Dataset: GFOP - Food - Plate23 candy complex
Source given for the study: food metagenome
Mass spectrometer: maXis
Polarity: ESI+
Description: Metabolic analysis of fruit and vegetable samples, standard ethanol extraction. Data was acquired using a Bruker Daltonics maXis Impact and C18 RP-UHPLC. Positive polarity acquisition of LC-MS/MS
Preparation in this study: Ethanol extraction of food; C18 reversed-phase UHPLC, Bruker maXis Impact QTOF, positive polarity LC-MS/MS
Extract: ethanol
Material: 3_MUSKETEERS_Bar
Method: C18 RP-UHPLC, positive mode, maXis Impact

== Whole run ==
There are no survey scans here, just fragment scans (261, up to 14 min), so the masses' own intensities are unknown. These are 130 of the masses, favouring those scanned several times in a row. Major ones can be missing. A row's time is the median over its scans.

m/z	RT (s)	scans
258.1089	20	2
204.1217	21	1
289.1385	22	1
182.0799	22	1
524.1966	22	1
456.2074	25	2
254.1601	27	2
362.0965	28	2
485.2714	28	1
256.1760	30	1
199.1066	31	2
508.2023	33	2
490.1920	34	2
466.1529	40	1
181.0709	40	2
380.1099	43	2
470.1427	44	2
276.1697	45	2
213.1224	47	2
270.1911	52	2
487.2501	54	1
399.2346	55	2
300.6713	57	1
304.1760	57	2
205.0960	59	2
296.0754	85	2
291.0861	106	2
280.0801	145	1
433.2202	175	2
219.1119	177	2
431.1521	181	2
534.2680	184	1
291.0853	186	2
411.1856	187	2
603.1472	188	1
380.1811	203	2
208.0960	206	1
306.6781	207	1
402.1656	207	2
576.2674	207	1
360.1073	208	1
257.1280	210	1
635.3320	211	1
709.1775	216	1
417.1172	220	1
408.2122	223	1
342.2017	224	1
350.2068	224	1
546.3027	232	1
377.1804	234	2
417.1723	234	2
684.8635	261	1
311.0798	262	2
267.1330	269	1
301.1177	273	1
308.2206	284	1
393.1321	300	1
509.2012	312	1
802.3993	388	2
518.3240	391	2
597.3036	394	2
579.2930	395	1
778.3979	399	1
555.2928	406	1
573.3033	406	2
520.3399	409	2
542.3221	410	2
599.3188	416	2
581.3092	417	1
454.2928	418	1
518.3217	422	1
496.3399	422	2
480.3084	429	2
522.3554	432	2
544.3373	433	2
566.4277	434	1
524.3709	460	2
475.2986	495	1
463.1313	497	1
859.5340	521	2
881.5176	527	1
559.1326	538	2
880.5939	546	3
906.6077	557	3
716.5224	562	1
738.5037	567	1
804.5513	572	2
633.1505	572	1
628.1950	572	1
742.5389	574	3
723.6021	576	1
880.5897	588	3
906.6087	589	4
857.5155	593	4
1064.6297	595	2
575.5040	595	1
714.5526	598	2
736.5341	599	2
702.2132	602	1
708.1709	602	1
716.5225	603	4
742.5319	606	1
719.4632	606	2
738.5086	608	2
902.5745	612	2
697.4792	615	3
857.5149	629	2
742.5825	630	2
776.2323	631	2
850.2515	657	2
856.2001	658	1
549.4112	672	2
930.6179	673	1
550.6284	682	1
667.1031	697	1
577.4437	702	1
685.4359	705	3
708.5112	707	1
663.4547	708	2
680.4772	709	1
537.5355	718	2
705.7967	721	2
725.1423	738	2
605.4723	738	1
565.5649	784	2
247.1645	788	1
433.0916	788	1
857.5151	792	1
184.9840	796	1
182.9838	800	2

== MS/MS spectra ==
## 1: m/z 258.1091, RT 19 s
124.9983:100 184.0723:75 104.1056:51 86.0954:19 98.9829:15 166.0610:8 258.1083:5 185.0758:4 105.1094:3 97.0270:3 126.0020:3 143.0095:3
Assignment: C8H20NO6P, seen as [M+H]+. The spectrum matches Glycero-3-phosphocholine, C[N+](C)(C)CCOP(=O)([O-])OCC(O)CO (MSI level 2). (Glycerophospholipids).
Fragment ions:
  86.0954 = C5H12N+
  98.9829 = H4O4P+
  104.1056 = C5H14NO+ choline
  124.9983 = C2H6O4P+
  166.0610 = C5H13NO3P+ (piece *P(=O)([O-])OCC[N+](C)(C)C)
  184.0723 = C5H15NO4P+ phosphocholine head group
  258.1083 = C8H21NO6P+ precursor

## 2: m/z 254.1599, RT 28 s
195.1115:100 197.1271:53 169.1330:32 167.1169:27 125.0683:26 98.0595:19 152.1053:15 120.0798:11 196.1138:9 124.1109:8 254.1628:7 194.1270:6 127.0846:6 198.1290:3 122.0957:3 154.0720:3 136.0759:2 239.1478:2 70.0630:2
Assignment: [M+H]+ of C11H19N5O2; a weak lead is Verpacamide A, NC(N)=NCCCC1NC(=O)C2CCCN2C1=O or something close to it. Estimated probability 0.63.
Fragment ions:
  98.0595 = C5H8NO+
  120.0798 = C8H10N+
  124.1109 = C8H14N+
  127.0846 = C6H11N2O+
  152.1053 = C9H14NO+
  167.1169 = C9H15N2O+
  169.1330 = C9H17N2O+
  194.1270 = C10H16N3O+
  195.1115 = C10H15N2O2+
  197.1271 = C10H17N2O2+

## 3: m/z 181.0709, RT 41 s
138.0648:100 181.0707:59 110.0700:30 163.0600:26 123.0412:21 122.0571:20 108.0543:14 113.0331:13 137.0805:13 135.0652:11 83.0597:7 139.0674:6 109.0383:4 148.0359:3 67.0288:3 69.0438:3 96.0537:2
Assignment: [M+H]+, C7H8N4O2, Cn1cnc2c1c(=O)[nH]c(=O)n2C, Theobromine [level 2]. Class: Imidazopyrimidines.
Fragment ions:
  67.0288 = C3H3N2+
  69.0438 = C3H5N2+
  83.0597 = C4H7N2+
  108.0543 = C5H6N3+
  109.0383 = C5H5N2O+
  110.0700 = C5H8N3+
  113.0331 = C4H5N2O2+
  135.0652 = C6H7N4+
  137.0805 = C6H9N4+
  138.0648 = C6H8N3O+
  163.0600 = C7H7N4O+
  181.0707 = C7H9N4O2+ precursor

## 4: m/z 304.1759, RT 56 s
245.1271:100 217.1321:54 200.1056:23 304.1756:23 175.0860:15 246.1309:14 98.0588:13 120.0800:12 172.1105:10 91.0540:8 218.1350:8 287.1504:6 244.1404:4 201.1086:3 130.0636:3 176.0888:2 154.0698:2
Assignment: [M+H]+ of C15H21N5O2; probably N=C(N)NCCCC1NC(=O)C(Cc2ccccc2)NC1=O or a near isomer. Estimated probability 0.79. Likely class: Carboxylic acids and derivatives.
Fragment ions:
  91.0540 = C7H7+
  98.0588 = C5H8NO+
  120.0800 = C8H10N+
  172.1105 = C12H14N+
  175.0860 = C10H11N2O+
  200.1056 = C13H14NO+
  217.1321 = C13H17N2O+
  245.1271 = C14H17N2O2+
  304.1756 = C15H22N5O2+ precursor

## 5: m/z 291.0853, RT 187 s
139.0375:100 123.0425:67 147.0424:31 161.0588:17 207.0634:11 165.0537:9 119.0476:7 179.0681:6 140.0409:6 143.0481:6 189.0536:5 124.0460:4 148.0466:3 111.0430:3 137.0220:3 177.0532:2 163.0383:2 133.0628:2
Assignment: Neutral formula C15H14O6 ([M+H]+); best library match epicatechin, SMILES Oc1cc(O)c2c(c1)OC(c1ccc(O)c(O)c1)C(O)C2. The spectrum does not separate it from 3`,4,4`,5,7-Pentahydroxyflavan (Oc1cc(O)c2c(c1)OC(c1ccc(O)c(O)c1)CC2O). Belongs to Phenylpropanoids and polyketides > Flavonoids.
Fragment ions:
  111.0430 = C6H7O2+
  119.0476 = C8H7O+
  123.0425 = C7H7O2+
  133.0628 = C9H9O+
  137.0220 = C7H5O3+
  139.0375 = C7H7O3+
  143.0481 = C10H7O+
  147.0424 = C9H7O2+
  161.0588 = C10H9O2+
  163.0383 = C9H7O3+
  165.0537 = C9H9O3+
  177.0532 = C10H9O3+
  179.0681 = C10H11O3+
  189.0536 = C11H9O3+
  207.0634 = C11H11O4+

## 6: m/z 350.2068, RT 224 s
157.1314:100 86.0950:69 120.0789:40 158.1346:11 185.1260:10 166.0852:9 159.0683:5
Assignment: [M+H]+ of C18H27N3O4; probably Ile-Ala-Phe, CCC(C)C(N)C(=O)NC(C)C(=O)NC(Cc1ccccc1)C(=O)O or a near isomer. Estimated probability 0.71. Likely class: Polypeptides.
Fragment ions:
  86.0950 = C5H12N+
  120.0789 = C8H10N+
  157.1314 = C8H17N2O+
  166.0852 = C9H12NO2+
  185.1260 = C9H17N2O2+

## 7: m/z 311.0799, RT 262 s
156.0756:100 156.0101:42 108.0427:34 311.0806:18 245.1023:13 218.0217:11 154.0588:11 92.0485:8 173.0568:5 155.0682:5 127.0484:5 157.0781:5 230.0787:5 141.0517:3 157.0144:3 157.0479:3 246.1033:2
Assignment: [M+H]+ of C12H14N4O4S, probably Sulfadimethoxine, COc1cc(NS(=O)(=O)c2ccc(N)cc2)nc(OC)n1. Estimated probability 0.79. Likely class: Benzene and substituted derivatives.
Ranked candidates for C12H14N4O4S [M+H]+:
  79% Sulfadimethoxine, COc1cc(NS(=O)(=O)c2ccc(N)cc2)nc(OC)n1
  9% sulphamoprine, COc1cc(OC)nc(NS(=O)(=O)c2ccc(N)cc2)n1
  5% Sulfadoxine, COc1ncnc(NS(=O)(=O)c2ccc(N)cc2)c1OC
  7% something else
Fragment ions:
  92.0485 = C6H6N+ (piece *c1ccc(N)cc1)
  108.0427 = C6H6NO+
  127.0484 = C5H7N2O2+
  154.0588 = C6H8N3O2+ (piece *Nc1cc(OC)nc(OC)n1)
  155.0682 = C8H11O3+
  156.0101 = C6H6NO2S+ (piece *S(=O)(=O)c1ccc(N)cc1)
  156.0756 = C6H10N3O2+ (piece *Nc1cc(OC)nc(OC)n1)
  218.0217 = C6H8N3O4S+ (piece *S(=O)(=O)Nc1cc(OC)nc(OC)n1)
  245.1023 = C12H13N4O2+
  311.0806 = C12H15N4O4S+ precursor

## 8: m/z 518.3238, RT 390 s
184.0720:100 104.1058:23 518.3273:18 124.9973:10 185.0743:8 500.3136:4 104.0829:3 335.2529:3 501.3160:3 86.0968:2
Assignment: LPC 18:3, C26H48NO7P, [M+H]+; lysophosphatidylcholine by its class-specific fragments. Double-bond position and branching are not determined.
Fragment ions:
  104.1058 = C5H14NO+
  124.9973 = C2H6O4P+
  184.0720 = C5H15NO4P+

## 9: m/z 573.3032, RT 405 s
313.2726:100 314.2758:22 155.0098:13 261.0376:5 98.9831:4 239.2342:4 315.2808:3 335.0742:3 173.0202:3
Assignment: Likely the lipid LPI 16:0 (C25H49O12P, [M+H]+). Estimated probability 0.90.
Fragment ions:
  98.9831 = H4O4P+
  261.0376 = C13H9O6+
  313.2726 = C19H37O3+

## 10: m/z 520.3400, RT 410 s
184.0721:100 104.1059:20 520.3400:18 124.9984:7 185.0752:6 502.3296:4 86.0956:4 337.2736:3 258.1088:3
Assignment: lysophosphatidylcholine; LPC 18:2; C26H50NO7P; [M+H]+.
Fragment ions:
  86.0956 = C5H12N+
  104.1059 = C5H14NO+
  124.9984 = C2H6O4P+
  184.0721 = C5H15NO4P+
  520.3400 = C26H51NO7P+ precursor

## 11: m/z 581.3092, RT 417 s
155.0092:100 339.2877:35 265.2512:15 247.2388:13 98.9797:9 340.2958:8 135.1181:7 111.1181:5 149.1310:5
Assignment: A weak lead: LPI 18:1, C27H51O12P, [M+H-H2O]+. Estimated probability 0.53.
Fragment ions:
  149.1310 = C11H17+
  155.0092 = C3H8O5P+
  247.2388 = C18H31+
  265.2512 = C18H33O+
  339.2877 = C21H39O3+

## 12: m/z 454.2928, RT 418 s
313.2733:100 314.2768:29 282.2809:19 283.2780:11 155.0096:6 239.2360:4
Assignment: Lipid: LPE 16:0 (C21H44NO7P, [M+H]+).
Fragment ions:
  155.0096 = C3H8O5P+
  313.2733 = C19H37O3+

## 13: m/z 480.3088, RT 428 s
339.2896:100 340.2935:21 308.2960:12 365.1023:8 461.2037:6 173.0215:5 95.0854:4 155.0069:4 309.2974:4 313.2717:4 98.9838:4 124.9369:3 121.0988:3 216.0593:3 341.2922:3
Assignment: Lipid: LPE 18:1 (C23H46NO7P, [M+H]+).
Fragment ions:
  95.0854 = C7H11+

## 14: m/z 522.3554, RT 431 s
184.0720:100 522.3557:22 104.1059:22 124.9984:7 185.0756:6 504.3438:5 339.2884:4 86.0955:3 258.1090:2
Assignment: Level 3: LPC 18:1 | C26H52NO7P | [M+H]+.
Fragment ions:
  104.1059 = C5H14NO+
  124.9984 = C2H6O4P+
  184.0720 = C5H15NO4P+
  504.3438 = C26H51NO6P+
  522.3557 = C26H53NO7P+ precursor

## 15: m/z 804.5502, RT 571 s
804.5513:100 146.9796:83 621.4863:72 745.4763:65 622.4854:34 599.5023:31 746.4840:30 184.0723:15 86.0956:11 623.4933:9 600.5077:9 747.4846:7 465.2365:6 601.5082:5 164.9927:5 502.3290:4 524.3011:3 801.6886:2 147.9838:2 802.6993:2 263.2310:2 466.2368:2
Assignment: A weak lead: PC 36:4, C44H80NO8P, [M+Na]+. Estimated probability 0.60.
Fragment ions:
  86.0956 = C5H12N+
  146.9796 = C2H5NaO4P+
  599.5023 = C39H67O4+
  745.4763 = C41H71NaO8P+
  804.5513 = C44H80NNaO8P+ precursor

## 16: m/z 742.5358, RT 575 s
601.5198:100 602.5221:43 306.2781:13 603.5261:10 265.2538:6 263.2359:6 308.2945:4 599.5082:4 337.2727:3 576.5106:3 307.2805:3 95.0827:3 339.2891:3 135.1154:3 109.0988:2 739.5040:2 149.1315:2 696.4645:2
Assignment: Lipid: PE 36:3 (C41H76NO8P, [M+H]+).
Fragment ions:
  263.2359 = C18H31O+
  306.2781 = C20H36NO+
  308.2945 = C20H38NO+
  599.5082 = C36H72O4P+

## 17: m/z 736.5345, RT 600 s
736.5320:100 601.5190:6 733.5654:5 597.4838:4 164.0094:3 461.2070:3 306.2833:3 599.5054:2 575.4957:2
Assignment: A weak lead: HexCer 34:2;O3, C40H75NO9, [M+Na]+. This ion alone may not settle the call. Estimated probability 0.88.

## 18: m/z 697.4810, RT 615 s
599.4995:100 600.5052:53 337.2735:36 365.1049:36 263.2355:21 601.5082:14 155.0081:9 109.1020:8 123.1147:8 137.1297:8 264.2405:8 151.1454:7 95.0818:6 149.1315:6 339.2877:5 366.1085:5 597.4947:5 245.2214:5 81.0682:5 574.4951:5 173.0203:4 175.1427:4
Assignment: A weak lead: PA 36:4, C39H69O8P, [M+H]+. Estimated probability 0.51.
Fragment ions:
  81.0682 = C6H9+
  123.1147 = C9H15+
  137.1297 = C10H17+
  149.1315 = C11H17+
  151.1454 = C11H19+
  155.0081 = C3H8O5P+
  263.2355 = C18H31O+
  337.2735 = C21H37O3+
  339.2877 = C21H39O3+
  597.4947 = C36H70O4P+
  599.4995 = C39H67O4+

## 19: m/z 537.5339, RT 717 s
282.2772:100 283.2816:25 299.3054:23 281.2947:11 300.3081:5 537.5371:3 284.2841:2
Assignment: [M+H]+ of C34H68N2O2; a weak lead is N-[2-(hexadecanoylamino)ethyl]hexadecanamide, CCCCCCCCCCCCCCCC(=O)NCCNC(=O)CCCCCCCCCCCCCCC or something close to it. Estimated probability 0.68. Likely class: Fatty Acyls.
Fragment ions:
  281.2947 = C18H37N2+
  282.2772 = C18H36NO+
  299.3054 = C18H39N2O+

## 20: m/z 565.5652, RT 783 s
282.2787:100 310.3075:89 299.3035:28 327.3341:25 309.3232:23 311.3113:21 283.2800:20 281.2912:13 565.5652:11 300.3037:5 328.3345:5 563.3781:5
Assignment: [M+H]+ of C36H72N2O2; probably N-[2-(hexadecanoylamino)ethyl]octadecanamide, CCCCCCCCCCCCCCCCCC(=O)NCCNC(=O)CCCCCCCCCCCCCCC or a near isomer. Estimated probability 0.73. Likely class: Fatty Acyls.
Fragment ions:
  281.2912 = C18H37N2+
  282.2787 = C18H36NO+
  299.3035 = C18H39N2O+
  309.3232 = C20H41N2+
  310.3075 = C20H40NO+
  327.3341 = C20H43N2O+
  565.5652 = C36H73N2O2+ precursor

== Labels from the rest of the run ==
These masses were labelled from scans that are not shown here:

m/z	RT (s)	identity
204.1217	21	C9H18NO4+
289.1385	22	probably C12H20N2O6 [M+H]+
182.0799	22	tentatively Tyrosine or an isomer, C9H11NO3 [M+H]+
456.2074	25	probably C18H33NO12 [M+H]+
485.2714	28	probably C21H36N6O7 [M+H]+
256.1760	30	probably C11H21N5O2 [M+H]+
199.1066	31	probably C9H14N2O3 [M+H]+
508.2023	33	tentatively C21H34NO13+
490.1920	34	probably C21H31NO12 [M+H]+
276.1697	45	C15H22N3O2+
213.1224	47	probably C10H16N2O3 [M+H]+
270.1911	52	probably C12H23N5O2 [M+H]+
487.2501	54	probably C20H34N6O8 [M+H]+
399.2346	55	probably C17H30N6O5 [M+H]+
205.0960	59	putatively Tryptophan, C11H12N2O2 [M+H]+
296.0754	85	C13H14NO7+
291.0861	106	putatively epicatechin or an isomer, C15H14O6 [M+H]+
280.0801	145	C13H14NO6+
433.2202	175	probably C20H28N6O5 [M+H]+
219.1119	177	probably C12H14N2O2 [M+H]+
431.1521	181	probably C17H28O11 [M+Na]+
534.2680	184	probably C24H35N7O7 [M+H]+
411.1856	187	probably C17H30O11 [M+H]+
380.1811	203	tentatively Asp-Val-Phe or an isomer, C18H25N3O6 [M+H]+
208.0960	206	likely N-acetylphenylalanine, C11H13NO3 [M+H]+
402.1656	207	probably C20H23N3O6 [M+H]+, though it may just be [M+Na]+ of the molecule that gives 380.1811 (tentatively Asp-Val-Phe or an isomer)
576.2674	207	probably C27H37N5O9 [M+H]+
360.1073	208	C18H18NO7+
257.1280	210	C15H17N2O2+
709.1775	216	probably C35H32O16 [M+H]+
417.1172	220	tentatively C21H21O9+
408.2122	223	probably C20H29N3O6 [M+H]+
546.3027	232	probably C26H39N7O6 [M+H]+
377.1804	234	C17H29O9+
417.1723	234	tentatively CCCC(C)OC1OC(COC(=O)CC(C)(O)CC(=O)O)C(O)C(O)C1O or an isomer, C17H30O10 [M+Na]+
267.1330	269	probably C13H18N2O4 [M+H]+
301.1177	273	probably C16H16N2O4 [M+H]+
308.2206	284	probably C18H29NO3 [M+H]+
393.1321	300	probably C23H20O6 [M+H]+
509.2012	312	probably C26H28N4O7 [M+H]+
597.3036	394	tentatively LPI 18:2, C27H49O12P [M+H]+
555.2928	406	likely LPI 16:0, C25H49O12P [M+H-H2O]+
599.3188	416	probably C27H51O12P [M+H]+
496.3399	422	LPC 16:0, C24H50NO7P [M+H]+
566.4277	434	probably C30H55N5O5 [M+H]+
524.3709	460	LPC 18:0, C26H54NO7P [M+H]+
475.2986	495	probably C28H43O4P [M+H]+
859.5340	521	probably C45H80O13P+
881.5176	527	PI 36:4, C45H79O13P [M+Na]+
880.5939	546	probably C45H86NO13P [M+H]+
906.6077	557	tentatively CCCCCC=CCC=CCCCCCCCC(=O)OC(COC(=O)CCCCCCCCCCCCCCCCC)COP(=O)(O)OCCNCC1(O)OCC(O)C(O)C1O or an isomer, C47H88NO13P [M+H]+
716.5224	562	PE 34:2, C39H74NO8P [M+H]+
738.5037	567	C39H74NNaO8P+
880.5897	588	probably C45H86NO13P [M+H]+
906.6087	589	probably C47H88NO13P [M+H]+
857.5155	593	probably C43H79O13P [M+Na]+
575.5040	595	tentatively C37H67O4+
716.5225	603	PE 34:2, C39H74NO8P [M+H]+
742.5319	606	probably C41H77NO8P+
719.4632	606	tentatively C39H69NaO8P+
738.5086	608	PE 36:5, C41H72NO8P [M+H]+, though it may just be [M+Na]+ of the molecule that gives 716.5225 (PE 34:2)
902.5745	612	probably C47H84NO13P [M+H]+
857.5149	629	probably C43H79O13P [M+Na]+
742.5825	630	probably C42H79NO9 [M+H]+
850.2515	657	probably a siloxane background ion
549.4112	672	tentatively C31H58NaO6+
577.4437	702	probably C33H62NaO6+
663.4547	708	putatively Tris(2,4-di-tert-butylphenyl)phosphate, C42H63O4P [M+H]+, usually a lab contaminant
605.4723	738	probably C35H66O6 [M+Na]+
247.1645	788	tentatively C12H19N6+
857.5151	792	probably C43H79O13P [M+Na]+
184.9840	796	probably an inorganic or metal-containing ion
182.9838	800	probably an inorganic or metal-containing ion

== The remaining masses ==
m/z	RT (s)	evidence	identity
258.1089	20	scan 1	putatively Glycero-3-phosphocholine, C8H20NO6P [M+H]+
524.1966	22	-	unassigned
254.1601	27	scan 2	tentatively Verpacamide A or an isomer, C11H19N5O2 [M+H]+
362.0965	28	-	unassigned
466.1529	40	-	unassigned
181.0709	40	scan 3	putatively Theobromine, C7H8N4O2 [M+H]+
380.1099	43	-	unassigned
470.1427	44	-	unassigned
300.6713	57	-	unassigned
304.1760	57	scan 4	likely N=C(N)NCCCC1NC(=O)C(Cc2ccccc2)NC1=O or an isomer, C15H21N5O2 [M+H]+
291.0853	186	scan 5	putatively epicatechin or an isomer, C15H14O6 [M+H]+
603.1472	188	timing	probably [2M+Na]+ of the molecule that gives 291.0853 (putatively epicatechin or an isomer)
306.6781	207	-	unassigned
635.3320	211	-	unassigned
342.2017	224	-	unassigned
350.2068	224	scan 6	likely Ile-Ala-Phe or an isomer, C18H27N3O4 [M+H]+
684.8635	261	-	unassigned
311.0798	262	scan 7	likely Sulfadimethoxine, C12H14N4O4S [M+H]+, often an added standard
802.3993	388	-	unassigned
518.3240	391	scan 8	LPC 18:3, C26H48NO7P [M+H]+
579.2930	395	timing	probably [M+H-H2O]+ of the molecule that gives 597.3036 (tentatively LPI 18:2)
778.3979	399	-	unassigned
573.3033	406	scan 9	likely LPI 16:0, C25H49O12P [M+H]+
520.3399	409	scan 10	LPC 18:2, C26H50NO7P [M+H]+
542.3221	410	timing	probably [M+Na]+ of the molecule that gives 520.3399 (LPC 18:2)
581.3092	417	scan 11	tentatively LPI 18:1, C27H51O12P [M+H-H2O]+
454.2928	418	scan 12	LPE 16:0, C21H44NO7P [M+H]+
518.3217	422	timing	probably [M+Na]+ of the molecule that gives 496.3399 (LPC 16:0)
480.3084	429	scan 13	LPE 18:1, C23H46NO7P [M+H]+
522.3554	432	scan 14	LPC 18:1, C26H52NO7P [M+H]+
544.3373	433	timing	probably [M+Na]+ of the molecule that gives 522.3554 (LPC 18:1)
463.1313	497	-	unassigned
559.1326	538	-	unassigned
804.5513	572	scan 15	tentatively PC 36:4, C44H80NO8P [M+Na]+
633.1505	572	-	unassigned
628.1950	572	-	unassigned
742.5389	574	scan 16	PE 36:3, C41H76NO8P [M+H]+
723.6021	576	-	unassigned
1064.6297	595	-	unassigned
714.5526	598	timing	probably [M+H]+ of the molecule that gives 736.5341 (tentatively HexCer 34:2;O3)
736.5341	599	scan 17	tentatively HexCer 34:2;O3, C40H75NO9 [M+Na]+
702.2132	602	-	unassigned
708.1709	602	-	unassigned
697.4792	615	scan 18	tentatively PA 36:4, C39H69O8P [M+H]+
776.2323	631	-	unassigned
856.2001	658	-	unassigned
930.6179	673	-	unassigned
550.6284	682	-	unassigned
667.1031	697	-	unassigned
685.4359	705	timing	probably [M+Na]+ of the molecule that gives 663.4547 (putatively Tris(2,4-di-tert-butylphenyl)phosphate), usually a lab contaminant
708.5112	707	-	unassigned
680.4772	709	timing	probably [M+NH4]+ of the molecule that gives 663.4547 (putatively Tris(2,4-di-tert-butylphenyl)phosphate), usually a lab contaminant
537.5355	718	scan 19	tentatively N-[2-(hexadecanoylamino)ethyl]hexadecanamide or an isomer, C34H68N2O2 [M+H]+, usually a lab contaminant
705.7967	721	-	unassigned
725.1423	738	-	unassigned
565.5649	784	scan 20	likely N-[2-(hexadecanoylamino)ethyl]octadecanamide or an isomer, C36H72N2O2 [M+H]+, usually a lab contaminant
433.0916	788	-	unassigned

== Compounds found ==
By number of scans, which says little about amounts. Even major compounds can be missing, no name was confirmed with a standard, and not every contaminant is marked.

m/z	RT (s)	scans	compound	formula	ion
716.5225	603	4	PE 34:2	C39H74NO8P	[M+H]+
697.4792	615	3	tentatively PA 36:4	C39H69O8P	[M+H]+
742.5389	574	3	PE 36:3	C41H76NO8P	[M+H]+
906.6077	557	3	tentatively CCCCCC=CCC=CCCCCCCCC(=O)OC(COC(=O)CCCCCCCCCCCCCCCCC)COP(=O)(O)OCCNCC1(O)OCC(O)C(O)C1O or an isomer	C47H88NO13P	[M+H]+
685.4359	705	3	putatively Tris(2,4-di-tert-butylphenyl)phosphate, usually a lab contaminant	C42H63O4P	probably [M+Na]+
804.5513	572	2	tentatively PC 36:4	C44H80NO8P	[M+Na]+
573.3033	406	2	likely LPI 16:0	C25H49O12P	[M+H]+
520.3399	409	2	LPC 18:2	C26H50NO7P	[M+H]+
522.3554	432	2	LPC 18:1	C26H52NO7P	[M+H]+
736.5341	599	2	tentatively HexCer 34:2;O3	C40H75NO9	[M+Na]+
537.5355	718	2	tentatively N-[2-(hexadecanoylamino)ethyl]hexadecanamide or an isomer, usually a lab contaminant	C34H68N2O2	[M+H]+
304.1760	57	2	likely N=C(N)NCCCC1NC(=O)C(Cc2ccccc2)NC1=O or an isomer	C15H21N5O2	[M+H]+
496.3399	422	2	LPC 16:0	C24H50NO7P	[M+H]+
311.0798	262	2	likely Sulfadimethoxine, often an added standard	C12H14N4O4S	[M+H]+
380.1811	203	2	tentatively Asp-Val-Phe or an isomer	C18H25N3O6	[M+H]+
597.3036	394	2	tentatively LPI 18:2	C27H49O12P	[M+H]+
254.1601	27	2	tentatively Verpacamide A or an isomer	C11H19N5O2	[M+H]+
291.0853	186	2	putatively epicatechin or an isomer	C15H14O6	[M+H]+
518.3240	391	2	LPC 18:3	C26H48NO7P	[M+H]+
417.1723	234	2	tentatively CCCC(C)OC1OC(COC(=O)CC(C)(O)CC(=O)O)C(O)C(O)C1O or an isomer	C17H30O10	[M+Na]+
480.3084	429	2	LPE 18:1	C23H46NO7P	[M+H]+
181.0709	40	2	putatively Theobromine	C7H8N4O2	[M+H]+
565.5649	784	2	likely N-[2-(hexadecanoylamino)ethyl]octadecanamide or an isomer, usually a lab contaminant	C36H72N2O2	[M+H]+
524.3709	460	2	LPC 18:0	C26H54NO7P	[M+H]+
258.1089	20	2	putatively Glycero-3-phosphocholine	C8H20NO6P	[M+H]+
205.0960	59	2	putatively Tryptophan	C11H12N2O2	[M+H]+
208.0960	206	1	likely N-acetylphenylalanine	C11H13NO3	[M+H]+
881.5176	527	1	PI 36:4	C45H79O13P	[M+Na]+
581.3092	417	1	tentatively LPI 18:1	C27H51O12P	[M+H-H2O]+
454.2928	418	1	LPE 16:0	C21H44NO7P	[M+H]+
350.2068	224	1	likely Ile-Ala-Phe or an isomer	C18H27N3O4	[M+H]+
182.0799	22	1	tentatively Tyrosine or an isomer	C9H11NO3	[M+H]+